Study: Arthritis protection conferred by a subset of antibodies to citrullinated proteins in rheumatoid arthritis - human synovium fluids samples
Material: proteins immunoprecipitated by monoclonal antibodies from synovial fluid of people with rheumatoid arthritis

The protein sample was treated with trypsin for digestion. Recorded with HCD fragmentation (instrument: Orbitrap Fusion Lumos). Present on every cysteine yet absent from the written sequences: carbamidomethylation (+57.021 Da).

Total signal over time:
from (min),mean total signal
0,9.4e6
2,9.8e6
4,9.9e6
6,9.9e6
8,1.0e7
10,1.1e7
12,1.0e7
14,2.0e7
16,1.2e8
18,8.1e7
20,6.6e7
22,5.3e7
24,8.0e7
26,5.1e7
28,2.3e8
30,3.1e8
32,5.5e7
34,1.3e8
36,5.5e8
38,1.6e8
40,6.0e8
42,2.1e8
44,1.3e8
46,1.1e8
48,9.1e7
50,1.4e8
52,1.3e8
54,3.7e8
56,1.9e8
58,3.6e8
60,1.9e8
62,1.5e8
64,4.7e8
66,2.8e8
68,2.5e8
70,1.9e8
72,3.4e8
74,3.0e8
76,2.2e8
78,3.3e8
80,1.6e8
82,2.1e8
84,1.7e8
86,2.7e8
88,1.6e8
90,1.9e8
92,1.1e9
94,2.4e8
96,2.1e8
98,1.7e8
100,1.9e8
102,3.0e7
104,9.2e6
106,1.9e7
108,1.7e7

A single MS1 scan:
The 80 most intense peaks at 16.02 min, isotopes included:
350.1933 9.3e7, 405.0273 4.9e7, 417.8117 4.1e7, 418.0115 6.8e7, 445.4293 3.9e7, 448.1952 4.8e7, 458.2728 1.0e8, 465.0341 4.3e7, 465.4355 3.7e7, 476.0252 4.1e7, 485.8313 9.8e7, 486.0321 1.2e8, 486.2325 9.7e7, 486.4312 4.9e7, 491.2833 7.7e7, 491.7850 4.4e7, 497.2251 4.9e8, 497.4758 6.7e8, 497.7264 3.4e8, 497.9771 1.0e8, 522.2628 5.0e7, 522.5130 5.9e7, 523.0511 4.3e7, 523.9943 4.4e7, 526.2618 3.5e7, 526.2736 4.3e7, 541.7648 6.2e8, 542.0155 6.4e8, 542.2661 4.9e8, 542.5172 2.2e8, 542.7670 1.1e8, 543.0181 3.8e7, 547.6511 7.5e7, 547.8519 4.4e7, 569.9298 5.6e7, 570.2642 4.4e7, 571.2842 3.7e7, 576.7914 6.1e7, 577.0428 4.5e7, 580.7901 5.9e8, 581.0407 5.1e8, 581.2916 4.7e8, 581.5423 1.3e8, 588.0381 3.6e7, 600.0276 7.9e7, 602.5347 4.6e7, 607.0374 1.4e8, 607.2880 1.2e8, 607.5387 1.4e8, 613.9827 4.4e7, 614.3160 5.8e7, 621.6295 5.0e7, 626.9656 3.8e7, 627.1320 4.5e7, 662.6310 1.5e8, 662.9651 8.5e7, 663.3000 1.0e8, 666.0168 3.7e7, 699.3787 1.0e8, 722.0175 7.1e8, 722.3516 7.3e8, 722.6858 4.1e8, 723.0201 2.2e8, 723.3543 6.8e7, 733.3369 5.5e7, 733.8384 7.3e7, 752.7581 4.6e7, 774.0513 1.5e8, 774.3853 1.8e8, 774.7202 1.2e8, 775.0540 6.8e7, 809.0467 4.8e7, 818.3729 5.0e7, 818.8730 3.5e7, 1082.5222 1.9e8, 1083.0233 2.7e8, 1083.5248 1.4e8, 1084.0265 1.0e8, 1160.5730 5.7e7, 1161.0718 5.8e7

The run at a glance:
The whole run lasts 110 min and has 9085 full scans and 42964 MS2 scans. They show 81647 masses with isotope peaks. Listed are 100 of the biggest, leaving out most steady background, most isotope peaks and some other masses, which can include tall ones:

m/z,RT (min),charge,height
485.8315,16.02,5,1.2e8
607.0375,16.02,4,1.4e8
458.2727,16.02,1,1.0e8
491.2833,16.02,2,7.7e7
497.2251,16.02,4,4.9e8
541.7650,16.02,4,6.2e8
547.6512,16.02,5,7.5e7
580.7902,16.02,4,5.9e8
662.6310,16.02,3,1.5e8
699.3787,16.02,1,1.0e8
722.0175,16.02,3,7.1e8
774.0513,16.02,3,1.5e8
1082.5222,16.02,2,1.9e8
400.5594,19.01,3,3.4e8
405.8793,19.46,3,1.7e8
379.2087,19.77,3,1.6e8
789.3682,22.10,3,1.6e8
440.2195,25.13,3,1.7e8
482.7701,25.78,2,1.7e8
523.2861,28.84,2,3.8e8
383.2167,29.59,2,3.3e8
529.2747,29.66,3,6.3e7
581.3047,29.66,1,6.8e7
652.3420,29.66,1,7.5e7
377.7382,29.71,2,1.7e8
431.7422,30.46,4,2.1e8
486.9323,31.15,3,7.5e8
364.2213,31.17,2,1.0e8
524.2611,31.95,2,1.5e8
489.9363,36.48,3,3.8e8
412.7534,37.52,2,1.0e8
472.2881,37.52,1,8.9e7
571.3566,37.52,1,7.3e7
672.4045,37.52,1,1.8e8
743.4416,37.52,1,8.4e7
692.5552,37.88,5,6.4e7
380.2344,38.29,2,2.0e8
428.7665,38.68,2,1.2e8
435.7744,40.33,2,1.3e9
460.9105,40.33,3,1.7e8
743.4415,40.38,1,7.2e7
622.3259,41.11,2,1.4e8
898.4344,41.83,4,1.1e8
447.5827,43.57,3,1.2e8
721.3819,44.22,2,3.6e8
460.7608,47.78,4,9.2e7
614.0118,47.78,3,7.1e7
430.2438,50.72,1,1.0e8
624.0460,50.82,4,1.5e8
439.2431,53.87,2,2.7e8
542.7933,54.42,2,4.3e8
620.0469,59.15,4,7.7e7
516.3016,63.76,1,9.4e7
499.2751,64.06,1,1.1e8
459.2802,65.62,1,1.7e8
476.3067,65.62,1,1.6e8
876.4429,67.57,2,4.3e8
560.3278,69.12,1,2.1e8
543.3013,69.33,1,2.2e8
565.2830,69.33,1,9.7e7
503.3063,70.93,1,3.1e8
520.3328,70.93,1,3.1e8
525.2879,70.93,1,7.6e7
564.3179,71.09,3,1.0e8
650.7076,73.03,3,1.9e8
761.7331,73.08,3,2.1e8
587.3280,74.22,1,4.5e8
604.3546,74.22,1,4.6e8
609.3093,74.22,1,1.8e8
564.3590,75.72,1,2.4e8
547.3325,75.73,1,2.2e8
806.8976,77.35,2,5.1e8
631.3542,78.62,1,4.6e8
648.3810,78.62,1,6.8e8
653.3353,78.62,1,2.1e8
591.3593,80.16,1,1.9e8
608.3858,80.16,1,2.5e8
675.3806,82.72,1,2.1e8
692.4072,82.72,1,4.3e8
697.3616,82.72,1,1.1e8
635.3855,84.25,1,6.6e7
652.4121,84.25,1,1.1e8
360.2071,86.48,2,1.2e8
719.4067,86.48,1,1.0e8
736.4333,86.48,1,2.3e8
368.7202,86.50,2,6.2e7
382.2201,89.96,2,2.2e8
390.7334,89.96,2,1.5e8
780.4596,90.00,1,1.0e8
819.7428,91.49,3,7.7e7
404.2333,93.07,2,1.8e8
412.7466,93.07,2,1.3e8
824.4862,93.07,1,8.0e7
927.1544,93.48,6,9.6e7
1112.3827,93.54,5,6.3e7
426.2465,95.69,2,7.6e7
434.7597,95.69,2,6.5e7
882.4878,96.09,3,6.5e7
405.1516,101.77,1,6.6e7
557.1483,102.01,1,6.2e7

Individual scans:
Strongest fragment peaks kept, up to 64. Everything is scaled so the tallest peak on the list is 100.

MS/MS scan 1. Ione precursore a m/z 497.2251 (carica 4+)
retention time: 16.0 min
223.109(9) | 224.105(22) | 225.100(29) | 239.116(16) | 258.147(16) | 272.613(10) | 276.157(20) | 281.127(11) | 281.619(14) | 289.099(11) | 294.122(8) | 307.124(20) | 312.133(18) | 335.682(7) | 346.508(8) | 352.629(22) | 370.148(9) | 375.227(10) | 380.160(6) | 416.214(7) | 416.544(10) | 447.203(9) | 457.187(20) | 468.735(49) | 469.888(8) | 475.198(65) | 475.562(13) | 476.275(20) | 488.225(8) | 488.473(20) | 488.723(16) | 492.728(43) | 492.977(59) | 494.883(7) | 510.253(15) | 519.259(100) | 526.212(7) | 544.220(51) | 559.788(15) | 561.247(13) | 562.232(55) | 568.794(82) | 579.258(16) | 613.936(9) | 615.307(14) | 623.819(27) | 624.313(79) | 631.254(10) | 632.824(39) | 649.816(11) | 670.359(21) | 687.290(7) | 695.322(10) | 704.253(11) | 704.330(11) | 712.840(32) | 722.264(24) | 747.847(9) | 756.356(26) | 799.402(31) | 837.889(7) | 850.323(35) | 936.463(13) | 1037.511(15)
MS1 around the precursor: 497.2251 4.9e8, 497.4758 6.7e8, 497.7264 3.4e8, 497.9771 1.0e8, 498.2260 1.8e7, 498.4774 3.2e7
Sequences that fit:
1. HSSYSCQVTHEGHTVEK | 99%
Ions assigned: 225.10: b2; 239.12: int. TH; 258.15: y2-H2O; 272.61: b5-H2O²⁺; 276.16: y2; 281.62: b5²⁺; 289.10: int. CQ; 294.12: b3-H2O; 312.13: b3; 335.68: y6²⁺; 346.51: y9³⁺; 352.63: b6-H2O²⁺; 375.23: y3; 447.20: a4; 457.19: b4-H2O; 468.74: y8²⁺; 475.20: b4; 475.56: y12³⁺; 476.28: y4; 492.73: prec-H2O⁴⁺; 492.98: prec-NH3⁴⁺; 510.25: y9-H2O²⁺; 519.26: y9²⁺; 544.22: b5-H2O; 559.79: y10-H2O²⁺; 562.23: b5; 568.79: y10²⁺; 613.94: b16³⁺; 623.82: y11-H2O²⁺; 624.31: y11-NH3²⁺; 632.82: y11²⁺; 670.36: y6; 687.29: b12²⁺; 704.25: b6-H2O; 704.33: y12-NH3²⁺; 712.84: y12²⁺; 722.26: b6; 747.85: y13-NH3²⁺; 756.36: y13²⁺; 799.40: y7; 837.89: y14²⁺; 850.32: b7; 936.46: y8; 1037.51: y9

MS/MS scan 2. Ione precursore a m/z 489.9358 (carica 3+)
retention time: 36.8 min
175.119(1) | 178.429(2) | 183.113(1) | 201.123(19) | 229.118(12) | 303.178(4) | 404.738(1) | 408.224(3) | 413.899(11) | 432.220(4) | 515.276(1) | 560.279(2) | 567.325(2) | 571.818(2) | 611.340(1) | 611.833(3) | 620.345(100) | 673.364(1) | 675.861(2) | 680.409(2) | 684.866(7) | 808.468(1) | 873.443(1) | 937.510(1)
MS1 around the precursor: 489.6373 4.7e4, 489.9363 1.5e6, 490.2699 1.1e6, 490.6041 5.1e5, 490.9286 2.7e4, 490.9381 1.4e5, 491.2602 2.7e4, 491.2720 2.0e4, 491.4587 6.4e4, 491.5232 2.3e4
Sequences that fit:
1. VEPLRAELQEGAR | 99%
Ions assigned: 175.12: y1; 201.12: a2; 229.12: b2; 303.18: y3; 413.90: y11³⁺; 432.22: y4; 515.28: y9²⁺; 560.28: y5; 567.33: int. PLRAE; 571.82: y10²⁺; 611.34: y11-H2O²⁺; 620.35: y11²⁺; 673.36: y6; 675.86: y12-H2O²⁺; 680.41: int. PLRAEL; 684.87: y12²⁺; 873.44: y8

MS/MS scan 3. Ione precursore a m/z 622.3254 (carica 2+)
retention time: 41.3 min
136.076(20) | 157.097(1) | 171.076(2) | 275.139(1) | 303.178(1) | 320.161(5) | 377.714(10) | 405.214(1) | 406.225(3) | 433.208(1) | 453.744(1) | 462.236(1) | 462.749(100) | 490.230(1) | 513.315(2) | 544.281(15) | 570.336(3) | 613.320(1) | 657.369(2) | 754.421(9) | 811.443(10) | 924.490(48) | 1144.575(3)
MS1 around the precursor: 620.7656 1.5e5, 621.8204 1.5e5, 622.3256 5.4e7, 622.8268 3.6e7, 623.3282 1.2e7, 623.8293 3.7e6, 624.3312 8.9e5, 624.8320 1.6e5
Sequences that fit:
1. VGYP[Oxidation]GPSGPLGAR | 90%
Ions assigned: 136.08: immonium Y; 157.10: b2; 171.08: int. P[Oxidation]G; 303.18: y3; 320.16: b3; 377.71: y8²⁺; 405.21: a4; 406.23: y9²⁺; 433.21: b4; 453.74: y10-H2O²⁺; 462.24: a5; 462.75: y10²⁺; 490.23: b5; 513.32: y5; 544.28: y11²⁺; 570.34: y6; 613.32: prec-H2O²⁺; 657.37: y7; 754.42: y8; 811.44: y9; 924.49: y10; 1144.58: y12

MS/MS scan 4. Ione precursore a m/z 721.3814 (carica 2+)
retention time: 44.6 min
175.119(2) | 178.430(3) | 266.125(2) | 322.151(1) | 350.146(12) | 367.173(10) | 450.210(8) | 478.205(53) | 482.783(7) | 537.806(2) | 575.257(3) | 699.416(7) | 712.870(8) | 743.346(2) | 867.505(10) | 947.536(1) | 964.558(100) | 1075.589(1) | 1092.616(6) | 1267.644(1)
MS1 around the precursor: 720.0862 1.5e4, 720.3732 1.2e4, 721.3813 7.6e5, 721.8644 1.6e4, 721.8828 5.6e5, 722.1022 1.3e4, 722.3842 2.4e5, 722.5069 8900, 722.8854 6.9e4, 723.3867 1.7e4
Sequences that fit:
1. [Gln->pyro-Glu]-QTHQPPAPNSLIR | 90%
Ions assigned: 175.12: y1; 266.13: int. HQ; 322.15: a3; 350.15: b3; 367.17: int. THQ; 450.21: a4; 478.21: b4; 482.78: y9²⁺; 537.81: y10-H2O²⁺; 575.26: b5; 699.42: y6; 712.87: prec-NH3²⁺; 743.35: b7; 867.51: y8; 947.54: y9-NH3; 964.56: y9; 1075.59: y10-NH3; 1092.62: y10; 1267.64: b12

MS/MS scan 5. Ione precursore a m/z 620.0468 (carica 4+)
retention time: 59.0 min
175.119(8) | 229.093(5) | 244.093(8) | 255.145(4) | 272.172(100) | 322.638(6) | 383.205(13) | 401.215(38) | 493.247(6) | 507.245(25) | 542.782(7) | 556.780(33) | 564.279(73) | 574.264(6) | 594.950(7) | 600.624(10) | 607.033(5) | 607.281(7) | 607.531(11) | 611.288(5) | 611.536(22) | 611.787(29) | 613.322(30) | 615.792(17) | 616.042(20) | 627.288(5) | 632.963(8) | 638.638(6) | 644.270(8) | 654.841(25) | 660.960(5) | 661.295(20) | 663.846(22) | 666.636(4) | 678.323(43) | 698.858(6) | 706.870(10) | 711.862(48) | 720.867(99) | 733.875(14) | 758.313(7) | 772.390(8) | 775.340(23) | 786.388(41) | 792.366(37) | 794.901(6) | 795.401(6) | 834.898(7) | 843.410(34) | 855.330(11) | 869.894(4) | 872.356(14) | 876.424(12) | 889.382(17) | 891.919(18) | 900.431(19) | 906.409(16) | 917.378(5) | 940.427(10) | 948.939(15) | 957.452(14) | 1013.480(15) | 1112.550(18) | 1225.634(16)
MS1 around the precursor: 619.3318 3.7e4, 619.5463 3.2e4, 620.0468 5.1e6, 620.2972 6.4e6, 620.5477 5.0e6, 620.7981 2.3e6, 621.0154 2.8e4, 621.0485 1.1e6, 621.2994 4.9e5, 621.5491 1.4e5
Sequences that fit:
1. DQTIRFDHVITNMNNNYEPR | 99%
Ions assigned: 175.12: y1; 229.09: int. NN; 244.09: b2; 255.15: y2-NH3; 272.17: y2; 383.21: y3-H2O; 401.22: y3; 507.25: b8²⁺; 556.78: b9²⁺; 564.28: y4; 600.62: b15³⁺; 613.32: b10²⁺; 615.79: prec-NH3⁴⁺; 616.04: prec-NH3⁴⁺ M+1; 638.64: b16³⁺; 654.84: b11-H2O²⁺; 661.30: y5-NH3; 663.85: b11²⁺; 678.32: y5; 711.86: b12-H2O²⁺; 720.87: b12²⁺; 775.34: y6-NH3; 786.39: b13²⁺; 792.37: y6; 834.90: b14-NH3²⁺; 843.41: b14²⁺; 876.42: b7; 889.38: y7-NH3; 891.92: b15-NH3²⁺; 900.43: b15²⁺; 906.41: y7; 948.94: b16-NH3²⁺; 957.45: b16²⁺; 1013.48: b8; 1112.55: b9; 1225.63: b10

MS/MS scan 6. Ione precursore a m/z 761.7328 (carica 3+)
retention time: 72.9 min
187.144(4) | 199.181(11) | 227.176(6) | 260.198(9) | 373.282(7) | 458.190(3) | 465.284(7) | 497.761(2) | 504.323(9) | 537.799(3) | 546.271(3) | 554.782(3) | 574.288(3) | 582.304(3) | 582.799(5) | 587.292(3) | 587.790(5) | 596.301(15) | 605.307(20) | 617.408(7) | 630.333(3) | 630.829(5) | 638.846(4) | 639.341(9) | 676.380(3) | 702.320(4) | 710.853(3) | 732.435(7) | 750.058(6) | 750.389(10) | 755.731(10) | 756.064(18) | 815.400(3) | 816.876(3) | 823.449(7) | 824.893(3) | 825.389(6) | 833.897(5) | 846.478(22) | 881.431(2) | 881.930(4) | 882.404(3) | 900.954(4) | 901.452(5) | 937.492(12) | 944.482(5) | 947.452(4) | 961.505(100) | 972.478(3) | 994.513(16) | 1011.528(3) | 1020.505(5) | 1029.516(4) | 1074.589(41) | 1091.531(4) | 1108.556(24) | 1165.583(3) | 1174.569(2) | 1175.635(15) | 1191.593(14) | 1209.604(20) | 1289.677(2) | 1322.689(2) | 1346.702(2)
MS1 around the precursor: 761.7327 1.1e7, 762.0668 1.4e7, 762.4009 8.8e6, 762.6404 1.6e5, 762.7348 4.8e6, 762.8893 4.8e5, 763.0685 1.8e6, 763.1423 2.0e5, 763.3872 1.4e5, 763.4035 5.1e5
Sequences that fit:
1. IITHPNFNGNTLDNDIMLIK | 99%
Ions assigned: 187.14: y3²⁺; 199.18: a2; 227.18: b2; 260.20: y2; 373.28: y3; 458.19: int. LDND; 465.28: b4; 497.76: b9²⁺; 504.32: y4; 537.80: y9²⁺; 546.27: b10-NH3²⁺; 554.78: b10²⁺; 596.30: b11-H2O²⁺; 605.31: b11²⁺; 617.41: y5; 676.38: b6; 710.85: b13-NH3²⁺; 732.44: y6; 755.73: prec-H2O³⁺; 756.06: prec-NH3³⁺; 823.45: b7; 824.89: b15-H2O²⁺; 825.39: b15-NH3²⁺; 833.90: b15²⁺; 846.48: y7; 881.43: b16-H2O²⁺; 881.93: b16-NH3²⁺; 900.95: y16-H2O²⁺; 901.45: y16-NH3²⁺; 937.49: b8; 944.48: y8-NH3; 947.45: b17-NH3²⁺; 961.51: y8; 994.51: b9; 1020.51: y18-NH3²⁺; 1074.59: y9; 1091.53: b10-NH3; 1108.56: b10; 1175.64: y10; 1191.59: b11-H2O; 1209.60: b11; 1289.68: y11; 1322.69: b12; 1346.70: y12

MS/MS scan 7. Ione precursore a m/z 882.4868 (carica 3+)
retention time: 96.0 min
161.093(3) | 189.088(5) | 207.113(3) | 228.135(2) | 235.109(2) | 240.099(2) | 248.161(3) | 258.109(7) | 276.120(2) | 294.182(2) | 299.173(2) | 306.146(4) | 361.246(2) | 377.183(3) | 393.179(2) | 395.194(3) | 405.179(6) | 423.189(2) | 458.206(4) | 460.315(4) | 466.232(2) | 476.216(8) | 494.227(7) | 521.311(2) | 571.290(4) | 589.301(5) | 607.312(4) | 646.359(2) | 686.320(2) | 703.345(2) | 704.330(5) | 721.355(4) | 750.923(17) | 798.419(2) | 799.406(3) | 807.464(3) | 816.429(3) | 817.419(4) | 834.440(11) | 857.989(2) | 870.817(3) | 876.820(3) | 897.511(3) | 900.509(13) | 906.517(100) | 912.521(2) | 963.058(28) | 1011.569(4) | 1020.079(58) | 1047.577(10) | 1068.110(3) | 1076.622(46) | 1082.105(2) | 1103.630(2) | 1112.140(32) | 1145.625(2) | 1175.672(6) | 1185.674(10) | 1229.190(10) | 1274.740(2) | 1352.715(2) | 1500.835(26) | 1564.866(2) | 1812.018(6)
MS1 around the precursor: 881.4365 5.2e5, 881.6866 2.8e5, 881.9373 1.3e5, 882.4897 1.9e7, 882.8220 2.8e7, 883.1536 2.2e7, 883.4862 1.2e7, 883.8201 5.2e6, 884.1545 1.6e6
Sequences that fit:
1. TSSFALNLPTLPEVKFPEVDVLTK | 99%
Ions assigned: 161.09: a2; 189.09: b2; 207.11: int. SF-CO; 228.14: int. LN; 235.11: int. SF; 248.16: y2; 258.11: b3-H2O; 276.12: b3; 299.17: int. ALN; 306.15: int. SFA; 361.25: y3; 393.18: int. SSFA; 395.19: a4; 405.18: b4-H2O; 423.19: b4; 460.32: y4; 466.23: a5; 476.22: b5-H2O; 494.23: b5; 589.30: b6-H2O; 607.31: b6; 703.35: b7-H2O; 704.33: b7-NH3; 721.36: b7; 750.92: y13²⁺; 807.46: y14²⁺; 816.43: b8-H2O; 817.42: b8-NH3; 834.44: b8; 857.99: y15²⁺; 876.82: prec-NH3³⁺; 897.51: y16-H2O²⁺; 900.51: y8; 906.52: y16²⁺; 963.06: y17²⁺; 1011.57: y18-NH3²⁺; 1020.08: y18²⁺; 1047.58: y9; 1068.11: y19-NH3²⁺; 1076.62: y19²⁺; 1103.63: y20-NH3²⁺; 1112.14: y20²⁺; 1145.63: b11; 1175.67: y10; 1185.67: y21²⁺; 1229.19: y22²⁺; 1274.74: y11; 1500.84: y13; 1812.02: y16

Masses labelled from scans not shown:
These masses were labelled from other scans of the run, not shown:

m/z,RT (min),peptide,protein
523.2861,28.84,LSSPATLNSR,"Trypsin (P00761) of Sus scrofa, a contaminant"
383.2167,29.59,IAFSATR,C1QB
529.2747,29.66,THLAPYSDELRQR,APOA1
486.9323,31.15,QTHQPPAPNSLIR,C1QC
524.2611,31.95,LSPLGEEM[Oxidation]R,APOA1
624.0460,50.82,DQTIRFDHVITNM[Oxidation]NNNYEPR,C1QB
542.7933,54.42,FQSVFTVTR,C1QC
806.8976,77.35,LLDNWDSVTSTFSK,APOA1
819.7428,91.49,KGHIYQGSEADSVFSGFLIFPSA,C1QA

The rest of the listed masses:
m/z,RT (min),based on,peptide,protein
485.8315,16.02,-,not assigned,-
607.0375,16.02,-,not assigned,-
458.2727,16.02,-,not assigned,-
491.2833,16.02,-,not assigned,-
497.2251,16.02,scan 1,HSSYSCQVTHEGHTVEK,-
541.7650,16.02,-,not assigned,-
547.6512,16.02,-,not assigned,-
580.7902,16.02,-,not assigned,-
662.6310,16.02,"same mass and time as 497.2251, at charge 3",HSSYSCQVTHEGHTVEK,-
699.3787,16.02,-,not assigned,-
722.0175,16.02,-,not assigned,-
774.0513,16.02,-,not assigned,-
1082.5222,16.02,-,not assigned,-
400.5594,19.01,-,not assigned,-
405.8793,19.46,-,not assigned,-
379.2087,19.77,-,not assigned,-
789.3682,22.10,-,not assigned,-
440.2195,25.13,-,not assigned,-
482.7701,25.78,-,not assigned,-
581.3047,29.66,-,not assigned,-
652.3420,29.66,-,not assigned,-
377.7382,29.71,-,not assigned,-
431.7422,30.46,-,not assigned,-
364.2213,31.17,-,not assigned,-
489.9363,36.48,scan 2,VEPLRAELQEGAR,APOA1
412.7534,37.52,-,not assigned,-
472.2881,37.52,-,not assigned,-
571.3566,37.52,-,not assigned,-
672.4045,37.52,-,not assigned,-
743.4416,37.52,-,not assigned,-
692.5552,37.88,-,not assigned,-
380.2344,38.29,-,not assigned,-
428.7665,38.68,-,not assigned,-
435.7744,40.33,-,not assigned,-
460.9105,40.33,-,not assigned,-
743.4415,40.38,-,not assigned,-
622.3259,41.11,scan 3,VGYP[Oxidation]GPSGPLGAR,C1QA
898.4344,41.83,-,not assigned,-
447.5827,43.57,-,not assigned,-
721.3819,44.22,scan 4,[Gln->pyro-Glu]-QTHQPPAPNSLIR,C1QC
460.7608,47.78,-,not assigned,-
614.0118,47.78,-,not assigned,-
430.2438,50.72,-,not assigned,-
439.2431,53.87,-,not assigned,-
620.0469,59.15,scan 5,DQTIRFDHVITNMNNNYEPR,C1QB
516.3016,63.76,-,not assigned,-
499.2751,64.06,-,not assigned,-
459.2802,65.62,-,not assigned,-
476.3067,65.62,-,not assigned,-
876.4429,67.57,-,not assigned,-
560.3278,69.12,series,"probably an ethoxylated polymer, in a series 44.026 Da apart in neutral mass",-
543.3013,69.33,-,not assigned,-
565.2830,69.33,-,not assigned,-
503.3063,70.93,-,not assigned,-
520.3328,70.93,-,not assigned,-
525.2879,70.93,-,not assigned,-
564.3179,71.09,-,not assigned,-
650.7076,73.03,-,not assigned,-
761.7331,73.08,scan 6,IITHPNFNGNTLDNDIMLIK,"Trypsin (P00761) of Sus scrofa, a contaminant"
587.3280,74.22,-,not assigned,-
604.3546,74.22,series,"probably an ethoxylated polymer, in a series 44.026 Da apart in neutral mass",-
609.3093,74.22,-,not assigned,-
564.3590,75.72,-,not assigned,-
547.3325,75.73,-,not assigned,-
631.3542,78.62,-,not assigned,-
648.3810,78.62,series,"probably an ethoxylated polymer, in a series 44.026 Da apart in neutral mass",-
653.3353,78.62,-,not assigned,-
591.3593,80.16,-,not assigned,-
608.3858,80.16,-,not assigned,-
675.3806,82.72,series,"probably an ethoxylated polymer, in a series 44.026 Da apart in neutral mass",-
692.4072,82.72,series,"probably an ethoxylated polymer, in a series 44.026 Da apart in neutral mass",-
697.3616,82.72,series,"probably an ethoxylated polymer, in a series 44.026 Da apart in neutral mass",-
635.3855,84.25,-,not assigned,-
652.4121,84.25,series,"probably an ethoxylated polymer, in a series 44.026 Da apart in neutral mass",-
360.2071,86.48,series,"probably an ethoxylated polymer, in a series 44.026 Da apart in neutral mass",-
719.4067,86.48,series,"probably an ethoxylated polymer, in a series 44.026 Da apart in neutral mass",-
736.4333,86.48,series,"probably an ethoxylated polymer, in a series 44.026 Da apart in neutral mass",-
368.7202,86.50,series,"probably an ethoxylated polymer, in a series 44.026 Da apart in neutral mass",-
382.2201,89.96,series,"probably an ethoxylated polymer, in a series 44.026 Da apart in neutral mass",-
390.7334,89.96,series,"probably an ethoxylated polymer, in a series 44.026 Da apart in neutral mass",-
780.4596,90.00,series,"probably an ethoxylated polymer, in a series 44.026 Da apart in neutral mass",-
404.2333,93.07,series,"probably an ethoxylated polymer, in a series 44.026 Da apart in neutral mass",-
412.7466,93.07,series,"probably an ethoxylated polymer, in a series 44.026 Da apart in neutral mass",-
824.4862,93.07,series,"probably an ethoxylated polymer, in a series 44.026 Da apart in neutral mass",-
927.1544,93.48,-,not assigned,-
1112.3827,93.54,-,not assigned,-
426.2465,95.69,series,"probably an ethoxylated polymer, in a series 44.026 Da apart in neutral mass",-
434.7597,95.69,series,"probably an ethoxylated polymer, in a series 44.026 Da apart in neutral mass",-
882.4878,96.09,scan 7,TSSFALNLPTLPEVKFPEVDVLTK,APOB
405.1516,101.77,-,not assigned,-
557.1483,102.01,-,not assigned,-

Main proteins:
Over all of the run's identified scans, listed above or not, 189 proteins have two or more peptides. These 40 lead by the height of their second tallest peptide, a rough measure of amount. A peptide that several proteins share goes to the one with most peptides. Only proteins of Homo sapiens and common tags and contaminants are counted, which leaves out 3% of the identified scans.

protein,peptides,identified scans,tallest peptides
"Trypsin (P00761, Sus scrofa), a common contaminant",31,108,1.2e9 4.5e8 3.8e8
"Complement C1q subcomponent subunit C (C1QC, P02747)",21,84,7.5e8 4.3e8 3.9e7
"Apolipoprotein A-I (APOA1, P02647)",109,323,5.1e8 3.8e8 1.5e8
"Complement C1q subcomponent subunit B (C1QB, P02746)",28,116,3.3e8 1.5e8 1.1e8
"Complement C1q subcomponent subunit A (C1QA, P02745)",24,60,1.4e8 7.7e7 2.6e7
"Apolipoprotein B-100 (APOB, P04114)",596,1040,6.5e7 4.7e7 4.1e7
"Apolipoprotein A-II (APOA2, P02652)",31,53,3.9e7 3.1e7 1.7e7
"Apolipoprotein E (APOE, P02649)",46,65,2.4e7 1.5e7 1.5e7
"Immunoglobulin heavy constant alpha 1 (IGHA1, P01876)",19,33,1.8e7 1.5e7 9.5e6
"Clusterin (CLU, P10909)",38,55,2.1e7 1.3e7 5.3e6
Immunoglobulin gamma-1 heavy chain (P0DOX5) (or a close relative),35,69,3.4e7 1.2e7 6.1e6
"Immunoglobulin heavy constant mu (IGHM, P01871)",37,66,1.8e7 1.2e7 1.1e7
"Histone H2B type 1-D (H2BC5, P58876) (or a close relative)",11,27,2.0e8 1.2e7 1.6e6
"Alpha-1-antitrypsin (SERPINA1, P01009)",39,55,1.9e7 1.1e7 1.0e7
"Albumin (ALB, P02768)",71,97,9.4e6 8.5e6 4.6e6
"Inter-alpha-trypsin inhibitor heavy chain H2 (ITIH2, P19823)",41,55,7.9e6 7.6e6 4.1e6
"Immunoglobulin heavy constant gamma 3 (IGHG3, P01860)",14,18,8.2e6 6.9e6 5.0e6
"Complement C1r subcomponent (C1R, P00736)",51,72,9.5e6 6.7e6 3.8e6
"Alpha-2-macroglobulin (A2M, P01023)",68,86,6.5e6 6.0e6 1.8e6
"Streptavidin (P22629, Streptomyces avidinii), a common contaminant",12,31,1.1e7 5.6e6 3.2e6
"Apolipoprotein L1 (APOL1, O14791)",20,29,6.4e6 4.9e6 4.1e6
"Apolipoprotein(a) (LPA, P08519)",28,31,2.7e7 4.5e6 2.8e6
"Apolipoprotein A-IV (APOA4, P06727)",57,59,5.7e6 4.4e6 2.6e6
"Histone H2A type 2-A (H2AC18, Q6FI13) (or a close relative)",15,16,1.7e7 4.3e6 2.8e6
Immunoglobulin kappa light chain (P0DOX7) (or a close relative),18,35,5.5e6 4.1e6 3.7e6
"Fibrinogen alpha chain (FGA, P02671)",33,57,7.9e6 4.0e6 3.8e6
"Serum paraoxonase/arylesterase 1 (PON1, P27169)",22,25,4.6e6 3.9e6 2.2e6
"Complement C1s subcomponent (C1S, P09871)",42,57,8.6e6 3.7e6 1.6e6
"Bactericidal permeability-increasing protein (BPI, P17213)",29,33,4.7e6 3.7e6 2.8e6
"Haptoglobin-related protein (HPR, P00739)",37,50,4.4e6 3.5e6 2.7e6
"Proteoglycan 4 (PRG4, Q92954)",32,40,4.8e6 3.4e6 1.8e6
"Fibrinogen gamma chain (FGG, P02679)",37,54,7.6e6 3.1e6 2.0e6
"Immunoglobulin J chain (JCHAIN, P01591)",14,16,5.4e6 2.9e6 7.8e5
"Immunoglobulin heavy constant gamma 2 (IGHG2, P01859)",10,12,7.3e6 2.8e6 4.0e5
"Vitronectin (VTN, P04004)",18,27,8.5e6 2.7e6 1.2e6
"Fibrinogen beta chain (FGB, P02675)",48,80,2.1e7 2.6e6 2.0e6
"Serum amyloid A-4 protein (SAA4, P35542)",8,14,4.9e6 2.6e6 2.0e6
"Actin, cytoplasmic 1 (ACTB, P60709)",31,44,2.6e6 2.5e6 1.8e6
"Complement C4-B (C4B, P0C0L5)",18,21,2.9e6 2.2e6 1.6e6
"Complement C3 (C3, P01024)",66,90,3.4e6 2.1e6 2.1e6